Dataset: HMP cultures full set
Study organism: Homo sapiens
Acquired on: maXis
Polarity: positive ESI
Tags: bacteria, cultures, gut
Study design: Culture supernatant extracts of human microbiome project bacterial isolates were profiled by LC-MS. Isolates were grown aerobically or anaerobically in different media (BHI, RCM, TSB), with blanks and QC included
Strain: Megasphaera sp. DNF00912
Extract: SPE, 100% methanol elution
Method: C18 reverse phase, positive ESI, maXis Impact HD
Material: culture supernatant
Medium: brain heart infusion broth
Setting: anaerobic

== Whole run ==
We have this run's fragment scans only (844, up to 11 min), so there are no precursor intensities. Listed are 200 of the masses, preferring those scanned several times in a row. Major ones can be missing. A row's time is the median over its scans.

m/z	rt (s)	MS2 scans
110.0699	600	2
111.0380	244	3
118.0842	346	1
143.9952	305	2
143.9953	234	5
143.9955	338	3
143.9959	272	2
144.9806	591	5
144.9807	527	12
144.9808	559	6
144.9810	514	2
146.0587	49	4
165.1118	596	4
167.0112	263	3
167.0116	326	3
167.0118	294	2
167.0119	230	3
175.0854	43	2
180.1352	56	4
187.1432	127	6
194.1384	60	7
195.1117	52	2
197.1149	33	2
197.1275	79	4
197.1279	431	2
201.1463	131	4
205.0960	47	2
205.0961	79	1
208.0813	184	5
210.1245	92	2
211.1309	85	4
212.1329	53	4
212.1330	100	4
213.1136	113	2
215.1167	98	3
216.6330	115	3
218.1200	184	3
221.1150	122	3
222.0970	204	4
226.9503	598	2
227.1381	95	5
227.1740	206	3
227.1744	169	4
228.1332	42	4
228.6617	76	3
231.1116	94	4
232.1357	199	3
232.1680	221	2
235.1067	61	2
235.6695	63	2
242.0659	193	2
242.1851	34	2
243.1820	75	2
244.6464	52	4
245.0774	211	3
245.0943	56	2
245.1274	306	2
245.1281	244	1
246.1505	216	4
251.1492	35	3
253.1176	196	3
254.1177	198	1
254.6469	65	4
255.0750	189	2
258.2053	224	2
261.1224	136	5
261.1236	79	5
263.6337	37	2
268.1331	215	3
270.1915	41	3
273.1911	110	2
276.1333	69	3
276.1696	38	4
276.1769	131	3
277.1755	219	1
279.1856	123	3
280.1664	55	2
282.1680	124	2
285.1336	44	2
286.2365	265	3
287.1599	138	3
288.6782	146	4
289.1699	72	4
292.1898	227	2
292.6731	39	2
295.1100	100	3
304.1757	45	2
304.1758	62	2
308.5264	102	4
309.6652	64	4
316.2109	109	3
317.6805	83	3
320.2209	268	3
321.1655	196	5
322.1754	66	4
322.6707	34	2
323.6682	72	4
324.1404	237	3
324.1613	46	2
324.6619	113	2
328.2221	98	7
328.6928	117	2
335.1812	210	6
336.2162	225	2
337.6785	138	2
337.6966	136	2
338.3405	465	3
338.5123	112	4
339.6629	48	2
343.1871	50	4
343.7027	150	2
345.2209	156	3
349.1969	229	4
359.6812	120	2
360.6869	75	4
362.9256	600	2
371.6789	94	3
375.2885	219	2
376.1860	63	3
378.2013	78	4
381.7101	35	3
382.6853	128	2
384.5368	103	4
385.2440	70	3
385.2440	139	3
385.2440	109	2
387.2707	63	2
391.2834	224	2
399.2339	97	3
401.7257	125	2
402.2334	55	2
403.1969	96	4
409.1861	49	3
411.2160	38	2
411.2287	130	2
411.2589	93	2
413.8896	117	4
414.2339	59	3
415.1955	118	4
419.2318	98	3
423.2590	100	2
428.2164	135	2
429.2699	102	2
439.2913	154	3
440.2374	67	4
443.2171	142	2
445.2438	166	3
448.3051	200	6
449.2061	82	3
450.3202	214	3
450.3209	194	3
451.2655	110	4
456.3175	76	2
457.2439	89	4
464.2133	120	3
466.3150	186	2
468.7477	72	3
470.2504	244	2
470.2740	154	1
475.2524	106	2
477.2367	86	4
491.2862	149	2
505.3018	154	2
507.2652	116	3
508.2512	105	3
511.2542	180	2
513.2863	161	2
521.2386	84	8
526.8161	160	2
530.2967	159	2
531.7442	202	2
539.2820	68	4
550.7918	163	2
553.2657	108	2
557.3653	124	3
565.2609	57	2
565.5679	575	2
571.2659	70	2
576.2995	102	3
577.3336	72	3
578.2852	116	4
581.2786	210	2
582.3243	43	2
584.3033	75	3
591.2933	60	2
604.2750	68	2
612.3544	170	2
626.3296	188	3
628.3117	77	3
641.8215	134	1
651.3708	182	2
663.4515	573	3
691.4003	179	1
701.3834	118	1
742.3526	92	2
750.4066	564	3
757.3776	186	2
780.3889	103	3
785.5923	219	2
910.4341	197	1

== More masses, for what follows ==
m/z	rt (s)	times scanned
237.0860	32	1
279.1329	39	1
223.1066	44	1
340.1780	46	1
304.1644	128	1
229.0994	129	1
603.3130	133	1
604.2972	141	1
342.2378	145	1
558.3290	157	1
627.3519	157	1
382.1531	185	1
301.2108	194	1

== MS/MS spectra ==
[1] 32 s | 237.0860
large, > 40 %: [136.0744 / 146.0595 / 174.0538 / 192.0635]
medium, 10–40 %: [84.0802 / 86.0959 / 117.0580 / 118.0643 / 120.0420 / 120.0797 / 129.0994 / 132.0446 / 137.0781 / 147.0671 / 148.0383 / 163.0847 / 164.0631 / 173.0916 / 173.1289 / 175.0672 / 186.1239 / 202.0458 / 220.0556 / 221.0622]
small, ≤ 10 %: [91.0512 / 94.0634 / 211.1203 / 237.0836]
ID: [M+H]+ of C11H12N2O4. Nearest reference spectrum Formylkynurenine, c1ccc(C(=O)CC(N)C(=O)O)c(NC=O)c1; the fit is partial, so an isomer is as likely. Class: Organic oxygen compounds / Organooxygen compounds.
Peak formulas, by exact mass: 84.0802 C5H10N+; 118.0643 C8H8N+; 132.0446 C8H6NO+; 136.0744 C8H10NO+; 146.0595 C9H8NO+ (loss of C2H5NO3); 148.0383 C8H6NO2+ (loss of C3H7NO2); 174.0538 C10H8NO2+ (loss of CH5NO2); 192.0635 C10H10NO3+ (loss of CH3NO); 237.0836 C11H13N2O4+ precursor

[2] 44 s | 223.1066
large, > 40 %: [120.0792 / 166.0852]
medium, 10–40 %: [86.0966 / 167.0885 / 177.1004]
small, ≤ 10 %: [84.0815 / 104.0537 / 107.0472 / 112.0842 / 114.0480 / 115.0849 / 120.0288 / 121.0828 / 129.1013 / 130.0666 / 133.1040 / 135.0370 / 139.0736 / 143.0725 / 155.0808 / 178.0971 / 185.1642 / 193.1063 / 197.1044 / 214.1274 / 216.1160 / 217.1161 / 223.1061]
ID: C11H14N2O3, [M+H]+: Glycyl-L-phenylalanine or an isomer (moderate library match). NCC(=O)NC(Cc1ccccc1)C(=O)O.
Peak formulas, by exact mass: 166.0852 C9H12NO2+ (loss of C2H3NO); 177.1004 C10H13N2O+ (loss of CH2O2); 223.1061 C11H15N2O3+ precursor

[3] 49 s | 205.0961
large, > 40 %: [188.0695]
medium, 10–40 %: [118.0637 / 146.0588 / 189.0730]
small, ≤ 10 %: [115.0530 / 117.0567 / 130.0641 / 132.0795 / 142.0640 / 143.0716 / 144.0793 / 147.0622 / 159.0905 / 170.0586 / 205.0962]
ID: [M+H]+, C11H12N2O2, [nH]1cc(CC(N)C(=O)O)c2ccccc12, Tryptophan [level 2] The isomer O=C(O)CNCc1c[nH]c2ccccc12 fits about as well. (Indoles and derivatives).
Peak formulas, by exact mass: 115.0530 C9H7+ (loss of C2H6N2O2); 118.0637 C8H8N+ (loss of C3H5NO2); 130.0641 C9H8N+ (loss of C2H5NO2); 132.0795 C9H10N+ (loss of C2H3NO2); 142.0640 C10H8N+ (loss of CH5NO2); 144.0793 C10H10N+ (loss of CH3NO2); 146.0588 C9H8NO+ (loss of C2H5NO); 159.0905 C10H11N2+ (loss of CH2O2); 170.0586 C11H8NO+ (loss of H2O + NH3); 188.0695 C11H10NO2+ (loss of NH3); 205.0962 C11H13N2O2+ precursor

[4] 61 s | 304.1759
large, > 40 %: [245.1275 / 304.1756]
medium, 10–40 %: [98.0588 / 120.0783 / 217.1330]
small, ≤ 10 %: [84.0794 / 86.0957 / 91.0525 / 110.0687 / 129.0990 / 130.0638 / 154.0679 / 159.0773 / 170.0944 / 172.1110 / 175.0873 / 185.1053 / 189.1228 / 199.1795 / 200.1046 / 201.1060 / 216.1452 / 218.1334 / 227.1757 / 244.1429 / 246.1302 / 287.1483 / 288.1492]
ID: [M+H]+ of C15H21N5O2; probably N=C(N)NCCCC1NC(=O)C(Cc2ccccc2)NC1=O or a near isomer. Likely class: Carboxylic acids and derivatives.
Peak formulas, by exact mass: 84.0794 C5H10N+; 86.0957 C5H12N+; 98.0588 C5H8NO+; 130.0638 C9H8N+; 172.1110 C12H14N+; 175.0873 C10H11N2O+; 200.1046 C11H12N4+•; 216.1452 C8H18N5O2+ (loss of C7H4); 217.1330 C13H17N2O+ (loss of C2H5N3O); 244.1429 C14H18N3O+ (loss of CH4N2O); 245.1275 C14H17N2O2+ (loss of CH5N3); 287.1483 C15H19N4O2+ (loss of NH3); 304.1756 C15H22N5O2+ precursor

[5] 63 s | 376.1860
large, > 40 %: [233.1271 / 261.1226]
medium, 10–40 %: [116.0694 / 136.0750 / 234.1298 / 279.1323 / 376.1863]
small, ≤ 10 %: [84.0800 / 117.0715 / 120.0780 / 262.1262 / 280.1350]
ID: [M+H]+ of C19H25N3O5; probably Pro-Tyr-Pro, O=C(NC(Cc1ccc(O)cc1)C(=O)N1CCCC1C(=O)O)C1CCCN1 or a near isomer.
Peak formulas, by exact mass: 116.0694 C5H10NO2+; 136.0750 C8H10NO+; 233.1271 C13H17N2O2+; 261.1226 C14H17N2O3+; 279.1323 C14H19N2O4+ (loss of C5H7NO); 376.1863 C19H26N3O5+ precursor

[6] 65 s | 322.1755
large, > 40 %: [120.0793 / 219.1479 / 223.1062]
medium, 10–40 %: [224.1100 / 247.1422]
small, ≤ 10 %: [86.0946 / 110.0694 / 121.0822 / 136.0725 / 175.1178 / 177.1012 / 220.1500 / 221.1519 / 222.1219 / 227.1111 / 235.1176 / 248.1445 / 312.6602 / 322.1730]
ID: [M+H]+ of C16H23N3O4; probably Val-Phe-Gly, CC(C)C(N)C(=O)NC(Cc1ccccc1)C(=O)NCC(=O)O or a near isomer. Likely class: Polypeptides.
Peak formulas, by exact mass: 177.1012 C10H13N2O+; 219.1479 C13H19N2O+; 223.1062 C11H15N2O3+ (loss of C5H9NO); 247.1422 C14H19N2O2+ (loss of C2H5NO2); 322.1730 C16H24N3O4+ precursor

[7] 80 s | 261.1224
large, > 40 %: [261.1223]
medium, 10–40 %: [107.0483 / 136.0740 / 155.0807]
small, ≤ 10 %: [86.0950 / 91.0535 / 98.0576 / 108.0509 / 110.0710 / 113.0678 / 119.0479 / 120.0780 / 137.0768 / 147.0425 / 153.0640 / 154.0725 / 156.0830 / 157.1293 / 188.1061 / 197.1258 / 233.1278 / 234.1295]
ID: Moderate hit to cyclo(tyrosyl-prolyl), O=C1C(Cc2ccc(O)cc2)N=C(O)C2CCCN12; C14H16N2O3 as [M+H]+. The formula is firmer than the structure. Class: Organic acids and derivatives > Carboxylic acids and derivatives.
Peak formulas, by exact mass: 91.0535 C7H7+; 107.0483 C7H7O+; 119.0479 C8H7O+; 147.0425 C9H7O2+; 154.0725 C7H10N2O2+•; 155.0807 C7H11N2O2+; 188.1061 C12H14NO+ (loss of C2H3NO2); 233.1278 C13H17N2O2+ (loss of CO); 261.1223 C14H17N2O3+ precursor

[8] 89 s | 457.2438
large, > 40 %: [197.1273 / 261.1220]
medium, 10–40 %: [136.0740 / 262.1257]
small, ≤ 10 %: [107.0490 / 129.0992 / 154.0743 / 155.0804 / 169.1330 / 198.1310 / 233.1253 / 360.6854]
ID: [M+H]+ of C24H32N4O5; a weak lead is Mabetailiamide, CC(C)C1NC(=O)C2CCCN2C(=O)C(Cc2ccc(O)cc2)NC(=O)C2CCCN2C1=O or something close to it. Likely class: Carboxylic acids and derivatives.
Peak formulas, by exact mass: 107.0490 C7H7O+; 136.0740 C6H8N4+•; 155.0804 C7H11N2O2+; 169.1330 C9H17N2O+; 197.1273 C10H17N2O2+; 261.1220 C14H17N2O3+

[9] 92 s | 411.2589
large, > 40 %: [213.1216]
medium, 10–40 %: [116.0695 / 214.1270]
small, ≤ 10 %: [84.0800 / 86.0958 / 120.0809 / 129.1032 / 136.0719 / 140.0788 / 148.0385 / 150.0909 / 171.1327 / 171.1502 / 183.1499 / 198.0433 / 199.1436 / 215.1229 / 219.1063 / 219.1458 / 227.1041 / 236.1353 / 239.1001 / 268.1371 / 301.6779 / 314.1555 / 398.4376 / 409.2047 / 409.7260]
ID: [M+H]+ of C20H34N4O5; a weak lead is CC(C)C(N)C(=O)NC(C(=O)N1CCCC1C(=O)N1CCCC1C(=O)O)C(C)C or something close to it. Likely class: Polypeptides.
Peak formulas, by exact mass: 84.0800 C5H10N+; 86.0958 C5H12N+; 116.0695 C5H10NO2+; 136.0719 C3H10N3O3+; 213.1216 C10H17N2O3+

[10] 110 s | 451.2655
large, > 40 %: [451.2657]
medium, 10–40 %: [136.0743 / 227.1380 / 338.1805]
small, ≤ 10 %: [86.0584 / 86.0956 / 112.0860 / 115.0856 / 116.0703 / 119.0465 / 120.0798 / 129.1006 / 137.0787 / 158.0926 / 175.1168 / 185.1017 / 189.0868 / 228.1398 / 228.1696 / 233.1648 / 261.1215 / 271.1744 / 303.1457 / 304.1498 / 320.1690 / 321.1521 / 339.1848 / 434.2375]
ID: [M+H]+ of C21H34N6O5; a weak lead is tyrosylleucylarginine, CC(C)CC(NC(=O)C(N)Cc1ccc(O)cc1)C(=O)NC(CCCN=C(N)N)C(=O)O or something close to it. Likely class: Polypeptides.
Peak formulas, by exact mass: 86.0956 C5H12N+; 112.0860 C5H10N3+; 115.0856 C5H11N2O+; 116.0703 C5H10NO2+; 119.0465 C6H5N3+•; 136.0743 C8H10NO+; 158.0926 C6H12N3O2+; 185.1017 C7H13N4O2+; 227.1380 C11H19N2O3+; 228.1696 C11H22N3O2+; 233.1648 C14H21N2O+; 261.1215 C14H17N2O3+; 271.1744 C12H23N4O3+; 320.1690 C15H22N5O3+; 338.1805 C15H24N5O4+; 434.2375 C21H32N5O5+ (loss of NH3); 451.2657 C21H35N6O5+ precursor

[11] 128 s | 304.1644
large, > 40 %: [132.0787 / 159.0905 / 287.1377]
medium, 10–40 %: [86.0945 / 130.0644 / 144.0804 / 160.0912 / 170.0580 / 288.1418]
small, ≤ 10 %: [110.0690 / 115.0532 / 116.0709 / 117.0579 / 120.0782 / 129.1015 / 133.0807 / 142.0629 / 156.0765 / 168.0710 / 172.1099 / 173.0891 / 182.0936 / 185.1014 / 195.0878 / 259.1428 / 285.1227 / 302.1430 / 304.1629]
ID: [M+H]+ of C16H21N3O3; a weak lead is tryptophylvaline, CC(C)C(NC(=O)C(N)Cc1c[nH]c2ccccc12)C(=O)O or something close to it.
Peak formulas, by exact mass: 115.0532 C9H7+; 116.0709 C5H10NO2+; 129.1015 C6H13N2O+; 130.0644 C9H8N+; 144.0804 C10H10N+; 156.0765 C6H10N3O2+; 159.0905 C10H11N2+; 259.1428 C15H19N2O2+ (loss of CH3NO); 287.1377 C16H19N2O3+ (loss of NH3); 304.1629 C16H22N3O3+ precursor

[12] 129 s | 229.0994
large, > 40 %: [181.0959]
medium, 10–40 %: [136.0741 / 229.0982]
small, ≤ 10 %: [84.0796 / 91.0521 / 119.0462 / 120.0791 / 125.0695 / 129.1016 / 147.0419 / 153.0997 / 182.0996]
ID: [M+H]+ of C10H16N2O2S; a weak lead is cyclo(methionylpropyl), CSCCC1NC(=O)C2CCCN2C1=O or something close to it.
Peak formulas, by exact mass: 84.0796 C5H10N+; 125.0695 C6H9N2O+; 136.0741 C8H10NO+ (loss of C2H7NOS); 181.0959 C9H13N2O2+ (loss of CH4S); 229.0982 C10H17N2O2S+ precursor

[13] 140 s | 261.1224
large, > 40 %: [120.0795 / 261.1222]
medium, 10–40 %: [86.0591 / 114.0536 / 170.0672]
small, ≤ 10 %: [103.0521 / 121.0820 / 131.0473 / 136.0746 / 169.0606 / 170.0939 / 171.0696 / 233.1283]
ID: [M+H]+ of C14H16N2O3. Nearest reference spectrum cyclo(Phe-4-Hyp), O=C1NC(Cc2ccccc2)C(=O)N2CC(O)CC12; the fit is partial, so an isomer is as likely. Compound class: Organic acids and derivatives / Carboxylic acids and derivatives.
Peak formulas, by exact mass: 114.0536 C5H8NO2+; 170.0672 C7H10N2O3+•; 233.1283 C13H17N2O2+ (loss of CO); 261.1222 C14H17N2O3+ precursor

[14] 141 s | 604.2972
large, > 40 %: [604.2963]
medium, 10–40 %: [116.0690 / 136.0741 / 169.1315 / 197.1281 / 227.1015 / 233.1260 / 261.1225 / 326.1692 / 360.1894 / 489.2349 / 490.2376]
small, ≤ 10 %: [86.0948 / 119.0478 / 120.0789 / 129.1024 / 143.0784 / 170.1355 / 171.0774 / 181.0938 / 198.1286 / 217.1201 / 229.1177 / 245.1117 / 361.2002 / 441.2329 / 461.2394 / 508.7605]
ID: [M+H]+ of C29H41N5O9; probably beta-casochemotide-1, CC(C)C(NC(=O)C1CCCN1C(=O)C(N)Cc1ccc(O)cc1)C(=O)NC(CCC(=O)O)C(=O)N1CCCC1C(=O)O or a near isomer.
Peak formulas, by exact mass: 129.1024 C6H13N2O+; 197.1281 C10H17N2O2+; 227.1015 C10H15N2O4+; 229.1177 C10H17N2O4+; 245.1117 C10H17N2O5+; 261.1225 C14H17N2O3+; 326.1692 C15H24N3O5+; 441.2329 C20H33N4O7+; 489.2349 C24H33N4O7+; 604.2963 C29H42N5O9+ precursor

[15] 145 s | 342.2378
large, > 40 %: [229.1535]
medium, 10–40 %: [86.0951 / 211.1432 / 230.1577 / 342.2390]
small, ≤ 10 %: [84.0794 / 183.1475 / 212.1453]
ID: [M+H]+, C17H31N3O4, CCC(C)C(N)C(=O)N1CCCC1C(=O)NC(C(=O)O)C(C)CC, diprotin A [level 2] Stereochemistry is not determined.
Peak formulas, by exact mass: 86.0951 C5H12N+; 183.1475 C10H19N2O+; 211.1432 C11H19N2O2+; 229.1535 C11H21N2O3+; 342.2390 C17H32N3O4+ precursor

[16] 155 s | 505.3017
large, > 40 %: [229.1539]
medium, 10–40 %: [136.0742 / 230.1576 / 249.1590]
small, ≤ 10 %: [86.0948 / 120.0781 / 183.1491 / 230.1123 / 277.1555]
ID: [M+H]+ of C26H40N4O6; a weak lead is CCC(C)C(NC(=O)C1CCCN1C(=O)C(NC(=O)C(N)Cc1ccc(O)cc1)C(C)CC)C(=O)O or something close to it. Likely class: Polypeptides.
Peak formulas, by exact mass: 229.1539 C11H21N2O3+; 230.1123 C9H16N3O4+; 249.1590 C14H21N2O2+
Chance of each structure for C26H40N4O6 [M+H]+: 0.38 CCC(C)C(NC(=O)C1CCCN1C(=O)C(NC(=O)C(N)Cc1ccc(O)cc1)C(C)CC)C(=O)O; 0.03 CCC(C)C(NC(=O)C1CCCN1C(=O)C(CC(C)C)NC(=O)C(N)Cc1ccc(O)cc1)C(=O)O (in silico); 0.03 CCC(C)C(NC(=O)C(N)Cc1ccc(O)cc1)C(=O)N1CCCC1C(=O)NC(CC(C)C)C(=O)O (in silico); 0.56 something else

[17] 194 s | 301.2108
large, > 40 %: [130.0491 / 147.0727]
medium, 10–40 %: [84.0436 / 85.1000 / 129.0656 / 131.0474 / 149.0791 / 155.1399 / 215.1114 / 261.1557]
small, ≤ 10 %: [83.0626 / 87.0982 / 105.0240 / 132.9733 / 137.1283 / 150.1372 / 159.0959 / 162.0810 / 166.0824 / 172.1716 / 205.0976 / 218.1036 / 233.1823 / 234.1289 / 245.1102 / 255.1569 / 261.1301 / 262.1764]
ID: [M+H]+ of C15H28N2O4; probably Gln-C10:0, CCCCCCCCCC(=O)NC(CCC(N)=O)C(=O)O or a near isomer. Likely class: Carboxylic acids and derivatives.
Peak formulas, by exact mass: 84.0436 C4H6NO+; 85.1000 C6H13+; 129.0656 C5H9N2O2+; 130.0491 C5H8NO3+; 255.1569 C14H23O4+ (loss of CH6N2)
Chance of each structure for C15H28N2O4 [M+H]+: 0.22 Gln-C10:0, CCCCCCCCCC(=O)NC(CCC(N)=O)C(=O)O; 0.78 something else

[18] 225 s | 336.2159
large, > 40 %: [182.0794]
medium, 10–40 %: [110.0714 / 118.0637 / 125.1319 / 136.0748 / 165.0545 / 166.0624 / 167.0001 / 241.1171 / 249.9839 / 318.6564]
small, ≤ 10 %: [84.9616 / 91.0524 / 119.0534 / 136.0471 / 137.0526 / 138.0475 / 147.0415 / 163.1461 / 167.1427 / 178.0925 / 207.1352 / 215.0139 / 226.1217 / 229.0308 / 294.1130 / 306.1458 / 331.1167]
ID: [M+H]+ of C19H29NO4; probably C10:0 N-Acyl Tyrosine, CCCCCCCCCC(=O)NC(Cc1ccc(O)cc1)C(=O)O or a near isomer. Likely class: Carboxylic acids and derivatives.
Peak formulas, by exact mass: 118.0637 C8H8N+; 125.1319 C9H17+; 136.0748 C8H10NO+; 165.0545 C9H9O3+; 166.0624 C9H10O3+•; 167.1427 C11H19O+; 182.0794 C9H12NO3+
Chance of each structure for C19H29NO4 [M+H]+: 0.43 C10:0 N-Acyl Tyrosine, CCCCCCCCCC(=O)NC(Cc1ccc(O)cc1)C(=O)O; 0.03 2-(decanoylamino)-3-hydroxy-3-phenylpropanoic acid, CCCCCCCCCC(=O)NC(C(=O)O)C(O)c1ccccc1; 0.54 something else

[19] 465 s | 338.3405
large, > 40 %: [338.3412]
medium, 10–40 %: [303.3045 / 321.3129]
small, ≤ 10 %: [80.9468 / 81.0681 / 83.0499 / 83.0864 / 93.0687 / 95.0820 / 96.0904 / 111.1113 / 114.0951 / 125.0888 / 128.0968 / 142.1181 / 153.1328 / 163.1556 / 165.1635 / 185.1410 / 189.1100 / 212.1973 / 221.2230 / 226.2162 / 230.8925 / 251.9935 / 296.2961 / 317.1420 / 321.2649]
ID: Probably FA 22:1 amide, C22H43NO, as [M+H]+.

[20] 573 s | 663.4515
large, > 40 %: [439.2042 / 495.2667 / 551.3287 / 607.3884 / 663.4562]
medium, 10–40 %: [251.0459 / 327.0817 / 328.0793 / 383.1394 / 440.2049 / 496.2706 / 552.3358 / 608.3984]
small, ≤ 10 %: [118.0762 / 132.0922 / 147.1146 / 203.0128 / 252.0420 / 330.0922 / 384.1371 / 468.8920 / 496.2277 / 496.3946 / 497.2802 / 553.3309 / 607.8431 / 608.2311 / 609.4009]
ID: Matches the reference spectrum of Tris(2,4-di-tert-butylphenyl)phosphate. Formula C42H63O4P, ion [M+H]+, structure CC(C)(C)c1ccc(OP(=O)(Oc2ccc(C(C)(C)C)cc2C(C)(C)C)Oc2ccc(C(C)(C)C)cc2C(C)(C)C)c(C(C)(C)C)c1. Compound class: Organic phosphoric acids and derivatives.
Peak formulas, by exact mass: 383.1394 C22H24O4P+; 439.2042 C26H32O4P+; 495.2667 C30H40O4P+; 551.3287 C34H48O4P+; 552.3358 C34H49O4P+•; 607.3884 C38H56O4P+ (loss of C4H8); 608.3984 C38H57O4P+•; 663.4562 C42H64O4P+ precursor

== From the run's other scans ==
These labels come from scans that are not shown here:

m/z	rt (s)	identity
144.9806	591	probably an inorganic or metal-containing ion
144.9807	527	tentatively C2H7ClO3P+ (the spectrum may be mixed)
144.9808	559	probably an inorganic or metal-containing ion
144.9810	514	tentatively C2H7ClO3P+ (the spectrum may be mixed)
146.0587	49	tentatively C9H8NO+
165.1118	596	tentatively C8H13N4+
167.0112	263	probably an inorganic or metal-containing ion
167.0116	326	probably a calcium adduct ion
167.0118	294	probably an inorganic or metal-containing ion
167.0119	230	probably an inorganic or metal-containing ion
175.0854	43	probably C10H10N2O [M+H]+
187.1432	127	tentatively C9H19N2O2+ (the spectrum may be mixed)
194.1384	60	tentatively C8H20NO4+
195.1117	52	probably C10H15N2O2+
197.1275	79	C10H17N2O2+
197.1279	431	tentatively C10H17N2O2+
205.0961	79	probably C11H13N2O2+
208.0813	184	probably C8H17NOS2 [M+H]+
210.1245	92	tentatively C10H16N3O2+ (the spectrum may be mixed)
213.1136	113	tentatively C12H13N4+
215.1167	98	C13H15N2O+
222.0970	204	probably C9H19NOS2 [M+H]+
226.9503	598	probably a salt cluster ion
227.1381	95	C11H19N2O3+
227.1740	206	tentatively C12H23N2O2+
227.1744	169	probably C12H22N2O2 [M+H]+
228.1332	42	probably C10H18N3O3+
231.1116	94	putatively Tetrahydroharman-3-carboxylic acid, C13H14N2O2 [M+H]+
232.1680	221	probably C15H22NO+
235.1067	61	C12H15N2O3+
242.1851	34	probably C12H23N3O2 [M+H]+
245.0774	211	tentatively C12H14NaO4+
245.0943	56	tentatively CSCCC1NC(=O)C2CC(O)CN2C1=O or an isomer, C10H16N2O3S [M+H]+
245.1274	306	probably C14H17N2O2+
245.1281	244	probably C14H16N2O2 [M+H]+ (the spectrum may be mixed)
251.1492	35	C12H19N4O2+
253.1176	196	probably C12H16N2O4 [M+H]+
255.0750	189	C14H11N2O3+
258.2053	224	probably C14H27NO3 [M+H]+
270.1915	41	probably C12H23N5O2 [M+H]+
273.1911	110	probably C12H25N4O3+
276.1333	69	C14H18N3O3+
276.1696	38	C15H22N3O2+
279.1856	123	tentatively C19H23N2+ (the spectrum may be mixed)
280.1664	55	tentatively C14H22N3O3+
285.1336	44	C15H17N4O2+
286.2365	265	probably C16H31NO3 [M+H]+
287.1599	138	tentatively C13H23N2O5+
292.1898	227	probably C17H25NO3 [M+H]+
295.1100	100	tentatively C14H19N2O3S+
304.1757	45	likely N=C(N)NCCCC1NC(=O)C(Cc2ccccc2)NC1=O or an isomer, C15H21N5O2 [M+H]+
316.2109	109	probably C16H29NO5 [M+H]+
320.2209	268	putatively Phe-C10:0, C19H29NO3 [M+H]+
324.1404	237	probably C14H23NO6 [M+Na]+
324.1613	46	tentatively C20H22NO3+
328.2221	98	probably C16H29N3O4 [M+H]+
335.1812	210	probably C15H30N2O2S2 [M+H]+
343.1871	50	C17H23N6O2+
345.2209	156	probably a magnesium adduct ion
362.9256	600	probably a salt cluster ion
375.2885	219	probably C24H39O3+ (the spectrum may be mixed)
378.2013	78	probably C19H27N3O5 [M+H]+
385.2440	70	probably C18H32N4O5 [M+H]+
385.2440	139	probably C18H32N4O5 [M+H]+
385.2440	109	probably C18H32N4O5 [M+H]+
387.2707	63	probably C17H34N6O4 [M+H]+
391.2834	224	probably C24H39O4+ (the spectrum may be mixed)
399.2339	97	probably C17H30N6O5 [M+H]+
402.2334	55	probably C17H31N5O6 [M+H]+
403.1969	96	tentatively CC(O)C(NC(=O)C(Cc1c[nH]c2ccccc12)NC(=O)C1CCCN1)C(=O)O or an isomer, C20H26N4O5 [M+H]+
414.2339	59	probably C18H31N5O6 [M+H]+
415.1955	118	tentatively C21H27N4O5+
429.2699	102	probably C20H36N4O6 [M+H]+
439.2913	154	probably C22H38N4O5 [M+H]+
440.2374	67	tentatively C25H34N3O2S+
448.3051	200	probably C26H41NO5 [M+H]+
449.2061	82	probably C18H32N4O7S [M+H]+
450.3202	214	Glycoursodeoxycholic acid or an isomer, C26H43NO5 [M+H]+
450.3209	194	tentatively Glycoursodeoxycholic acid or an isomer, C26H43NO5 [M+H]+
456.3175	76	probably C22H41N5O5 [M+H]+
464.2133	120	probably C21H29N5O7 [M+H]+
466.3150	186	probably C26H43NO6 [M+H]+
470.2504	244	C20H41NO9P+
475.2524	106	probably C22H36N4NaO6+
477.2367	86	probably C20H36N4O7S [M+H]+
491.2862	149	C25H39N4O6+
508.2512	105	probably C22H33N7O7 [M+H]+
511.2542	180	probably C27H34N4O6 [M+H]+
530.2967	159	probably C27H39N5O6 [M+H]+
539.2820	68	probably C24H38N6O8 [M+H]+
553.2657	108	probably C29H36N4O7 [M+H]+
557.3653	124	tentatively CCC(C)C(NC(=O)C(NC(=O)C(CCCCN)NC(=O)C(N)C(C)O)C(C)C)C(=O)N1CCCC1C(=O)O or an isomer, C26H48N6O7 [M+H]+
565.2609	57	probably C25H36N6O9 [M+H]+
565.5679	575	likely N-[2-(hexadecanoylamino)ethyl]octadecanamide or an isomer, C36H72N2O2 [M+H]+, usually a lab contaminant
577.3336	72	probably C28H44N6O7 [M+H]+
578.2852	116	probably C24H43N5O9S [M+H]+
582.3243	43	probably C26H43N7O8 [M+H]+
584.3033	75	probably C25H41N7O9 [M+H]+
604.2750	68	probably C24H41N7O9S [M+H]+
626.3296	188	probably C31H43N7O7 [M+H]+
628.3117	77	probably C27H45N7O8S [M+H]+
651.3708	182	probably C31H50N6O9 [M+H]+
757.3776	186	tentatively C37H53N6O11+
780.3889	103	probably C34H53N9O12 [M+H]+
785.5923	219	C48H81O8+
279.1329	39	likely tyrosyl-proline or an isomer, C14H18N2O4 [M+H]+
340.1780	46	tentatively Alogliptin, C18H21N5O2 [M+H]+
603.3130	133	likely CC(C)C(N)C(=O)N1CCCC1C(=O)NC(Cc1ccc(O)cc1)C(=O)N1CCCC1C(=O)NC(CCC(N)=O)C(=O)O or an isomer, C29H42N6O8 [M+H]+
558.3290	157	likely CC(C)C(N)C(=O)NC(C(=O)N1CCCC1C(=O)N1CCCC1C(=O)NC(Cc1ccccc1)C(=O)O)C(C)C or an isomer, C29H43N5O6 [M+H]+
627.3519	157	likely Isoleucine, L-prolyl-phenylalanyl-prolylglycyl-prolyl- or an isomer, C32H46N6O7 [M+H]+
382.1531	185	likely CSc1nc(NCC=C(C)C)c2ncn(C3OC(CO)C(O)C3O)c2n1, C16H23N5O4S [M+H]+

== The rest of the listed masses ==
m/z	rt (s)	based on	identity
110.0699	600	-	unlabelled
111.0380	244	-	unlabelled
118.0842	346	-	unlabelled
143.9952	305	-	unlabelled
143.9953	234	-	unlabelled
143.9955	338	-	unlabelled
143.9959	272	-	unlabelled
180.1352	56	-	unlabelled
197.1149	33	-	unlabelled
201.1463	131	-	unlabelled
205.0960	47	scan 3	putatively Tryptophan or an isomer, C11H12N2O2 [M+H]+
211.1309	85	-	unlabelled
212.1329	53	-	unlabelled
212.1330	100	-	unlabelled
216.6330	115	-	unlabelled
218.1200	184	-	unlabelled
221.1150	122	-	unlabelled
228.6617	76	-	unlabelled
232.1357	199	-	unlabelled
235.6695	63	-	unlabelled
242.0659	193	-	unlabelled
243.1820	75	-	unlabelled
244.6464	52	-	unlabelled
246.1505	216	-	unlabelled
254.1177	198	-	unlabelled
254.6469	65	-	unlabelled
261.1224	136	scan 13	tentatively cyclo(Phe-4-Hyp) or an isomer, C14H16N2O3 [M+H]+
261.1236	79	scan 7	tentatively cyclo(tyrosyl-prolyl) or an isomer, C14H16N2O3 [M+H]+
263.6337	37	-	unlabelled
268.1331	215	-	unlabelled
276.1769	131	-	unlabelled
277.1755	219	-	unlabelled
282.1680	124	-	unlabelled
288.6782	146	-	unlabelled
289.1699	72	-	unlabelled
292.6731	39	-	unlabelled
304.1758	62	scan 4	likely N=C(N)NCCCC1NC(=O)C(Cc2ccccc2)NC1=O or an isomer, C15H21N5O2 [M+H]+
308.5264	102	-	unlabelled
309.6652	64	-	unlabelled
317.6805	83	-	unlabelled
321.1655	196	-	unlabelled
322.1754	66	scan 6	likely Val-Phe-Gly or an isomer, C16H23N3O4 [M+H]+
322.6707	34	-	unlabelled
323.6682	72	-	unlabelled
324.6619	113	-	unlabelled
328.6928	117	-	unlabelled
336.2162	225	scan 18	likely C10:0 N-Acyl Tyrosine or an isomer, C19H29NO4 [M+H]+
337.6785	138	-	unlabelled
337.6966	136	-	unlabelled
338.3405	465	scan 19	likely FA 22:1 amide, C22H43NO [M+H]+, usually a lab contaminant
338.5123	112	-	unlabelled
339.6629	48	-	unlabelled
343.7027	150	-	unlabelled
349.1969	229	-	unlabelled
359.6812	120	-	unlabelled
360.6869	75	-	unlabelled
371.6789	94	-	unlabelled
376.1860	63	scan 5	likely Pro-Tyr-Pro or an isomer, C19H25N3O5 [M+H]+
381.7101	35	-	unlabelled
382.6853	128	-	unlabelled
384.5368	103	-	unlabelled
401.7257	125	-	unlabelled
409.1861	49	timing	probably [2M+H]+ of the molecule that gives 205.0960 (putatively Tryptophan or an isomer)
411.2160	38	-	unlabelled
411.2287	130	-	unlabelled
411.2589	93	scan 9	tentatively CC(C)C(N)C(=O)NC(C(=O)N1CCCC1C(=O)N1CCCC1C(=O)O)C(C)C or an isomer, C20H34N4O5 [M+H]+
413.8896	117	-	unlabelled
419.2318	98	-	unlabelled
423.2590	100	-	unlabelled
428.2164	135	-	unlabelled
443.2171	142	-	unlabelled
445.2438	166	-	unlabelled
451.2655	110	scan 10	tentatively tyrosylleucylarginine or an isomer, C21H34N6O5 [M+H]+
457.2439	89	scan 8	tentatively Mabetailiamide or an isomer, C24H32N4O5 [M+H]+
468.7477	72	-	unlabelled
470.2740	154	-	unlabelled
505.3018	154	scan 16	tentatively CCC(C)C(NC(=O)C1CCCN1C(=O)C(NC(=O)C(N)Cc1ccc(O)cc1)C(C)CC)C(=O)O or an isomer, C26H40N4O6 [M+H]+
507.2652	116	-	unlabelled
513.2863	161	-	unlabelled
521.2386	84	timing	probably [2M+H]+ of the molecule that gives 261.1236 (tentatively cyclo(tyrosyl-prolyl) or an isomer)
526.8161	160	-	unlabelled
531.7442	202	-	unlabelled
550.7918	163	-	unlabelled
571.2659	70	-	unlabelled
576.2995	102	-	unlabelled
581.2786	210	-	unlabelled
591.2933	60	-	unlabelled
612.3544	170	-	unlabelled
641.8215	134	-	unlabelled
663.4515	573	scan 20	putatively Tris(2,4-di-tert-butylphenyl)phosphate, C42H63O4P [M+H]+, usually a lab contaminant
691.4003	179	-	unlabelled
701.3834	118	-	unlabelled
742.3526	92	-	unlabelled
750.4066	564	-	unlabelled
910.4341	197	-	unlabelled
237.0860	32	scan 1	tentatively Formylkynurenine or an isomer, C11H12N2O4 [M+H]+
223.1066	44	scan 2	tentatively Glycyl-L-phenylalanine or an isomer, C11H14N2O3 [M+H]+
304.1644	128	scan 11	tentatively tryptophylvaline or an isomer, C16H21N3O3 [M+H]+
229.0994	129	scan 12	tentatively cyclo(methionylpropyl) or an isomer, C10H16N2O2S [M+H]+
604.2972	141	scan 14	likely beta-casochemotide-1 or an isomer, C29H41N5O9 [M+H]+
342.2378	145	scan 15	putatively diprotin A or an isomer, C17H31N3O4 [M+H]+
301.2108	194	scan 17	likely Gln-C10:0 or an isomer, C15H28N2O4 [M+H]+

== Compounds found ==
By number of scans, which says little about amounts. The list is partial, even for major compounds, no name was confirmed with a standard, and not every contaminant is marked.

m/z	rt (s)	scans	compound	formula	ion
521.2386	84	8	tentatively cyclo(tyrosyl-prolyl) or an isomer	C14H16N2O3	probably [2M+H]+
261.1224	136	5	tentatively cyclo(Phe-4-Hyp) or an isomer	C14H16N2O3	[M+H]+
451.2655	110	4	tentatively tyrosylleucylarginine or an isomer	C21H34N6O5	[M+H]+
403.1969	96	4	tentatively CC(O)C(NC(=O)C(Cc1c[nH]c2ccccc12)NC(=O)C1CCCN1)C(=O)O or an isomer	C20H26N4O5	[M+H]+
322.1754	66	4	likely Val-Phe-Gly or an isomer	C16H23N3O4	[M+H]+
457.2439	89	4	tentatively Mabetailiamide or an isomer	C24H32N4O5	[M+H]+
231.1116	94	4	putatively Tetrahydroharman-3-carboxylic acid	C13H14N2O2	[M+H]+
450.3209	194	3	tentatively Glycoursodeoxycholic acid or an isomer	C26H43NO5	[M+H]+
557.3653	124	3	tentatively CCC(C)C(NC(=O)C(NC(=O)C(CCCCN)NC(=O)C(N)C(C)O)C(C)C)C(=O)N1CCCC1C(=O)O or an isomer	C26H48N6O7	[M+H]+
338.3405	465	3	likely FA 22:1 amide, usually a lab contaminant	C22H43NO	[M+H]+
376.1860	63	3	likely Pro-Tyr-Pro or an isomer	C19H25N3O5	[M+H]+
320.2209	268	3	putatively Phe-C10:0	C19H29NO3	[M+H]+
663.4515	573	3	putatively Tris(2,4-di-tert-butylphenyl)phosphate, usually a lab contaminant	C42H63O4P	[M+H]+
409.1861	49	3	putatively Tryptophan or an isomer	C11H12N2O2	probably [2M+H]+
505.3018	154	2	tentatively CCC(C)C(NC(=O)C1CCCN1C(=O)C(NC(=O)C(N)Cc1ccc(O)cc1)C(C)CC)C(=O)O or an isomer	C26H40N4O6	[M+H]+
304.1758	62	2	likely N=C(N)NCCCC1NC(=O)C(Cc2ccccc2)NC1=O or an isomer	C15H21N5O2	[M+H]+
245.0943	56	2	tentatively CSCCC1NC(=O)C2CC(O)CN2C1=O or an isomer	C10H16N2O3S	[M+H]+
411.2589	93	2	tentatively CC(C)C(N)C(=O)NC(C(=O)N1CCCC1C(=O)N1CCCC1C(=O)O)C(C)C or an isomer	C20H34N4O5	[M+H]+
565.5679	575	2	likely N-[2-(hexadecanoylamino)ethyl]octadecanamide or an isomer, usually a lab contaminant	C36H72N2O2	[M+H]+
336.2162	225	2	likely C10:0 N-Acyl Tyrosine or an isomer	C19H29NO4	[M+H]+
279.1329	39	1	likely tyrosyl-proline or an isomer	C14H18N2O4	[M+H]+
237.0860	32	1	tentatively Formylkynurenine or an isomer	C11H12N2O4	[M+H]+
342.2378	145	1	putatively diprotin A or an isomer	C17H31N3O4	[M+H]+
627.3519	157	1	likely Isoleucine, L-prolyl-phenylalanyl-prolylglycyl-prolyl- or an isomer	C32H46N6O7	[M+H]+
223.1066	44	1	tentatively Glycyl-L-phenylalanine or an isomer	C11H14N2O3	[M+H]+
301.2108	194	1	likely Gln-C10:0 or an isomer	C15H28N2O4	[M+H]+
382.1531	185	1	likely CSc1nc(NCC=C(C)C)c2ncn(C3OC(CO)C(O)C3O)c2n1	C16H23N5O4S	[M+H]+
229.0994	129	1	tentatively cyclo(methionylpropyl) or an isomer	C10H16N2O2S	[M+H]+
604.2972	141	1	likely beta-casochemotide-1 or an isomer	C29H41N5O9	[M+H]+
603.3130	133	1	likely CC(C)C(N)C(=O)N1CCCC1C(=O)NC(Cc1ccc(O)cc1)C(=O)N1CCCC1C(=O)NC(CCC(N)=O)C(=O)O or an isomer	C29H42N6O8	[M+H]+
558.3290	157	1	likely CC(C)C(N)C(=O)NC(C(=O)N1CCCC1C(=O)N1CCCC1C(=O)NC(Cc1ccccc1)C(=O)O)C(C)C or an isomer	C29H43N5O6	[M+H]+
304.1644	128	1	tentatively tryptophylvaline or an isomer	C16H21N3O3	[M+H]+
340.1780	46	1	tentatively Alogliptin	C18H21N5O2	[M+H]+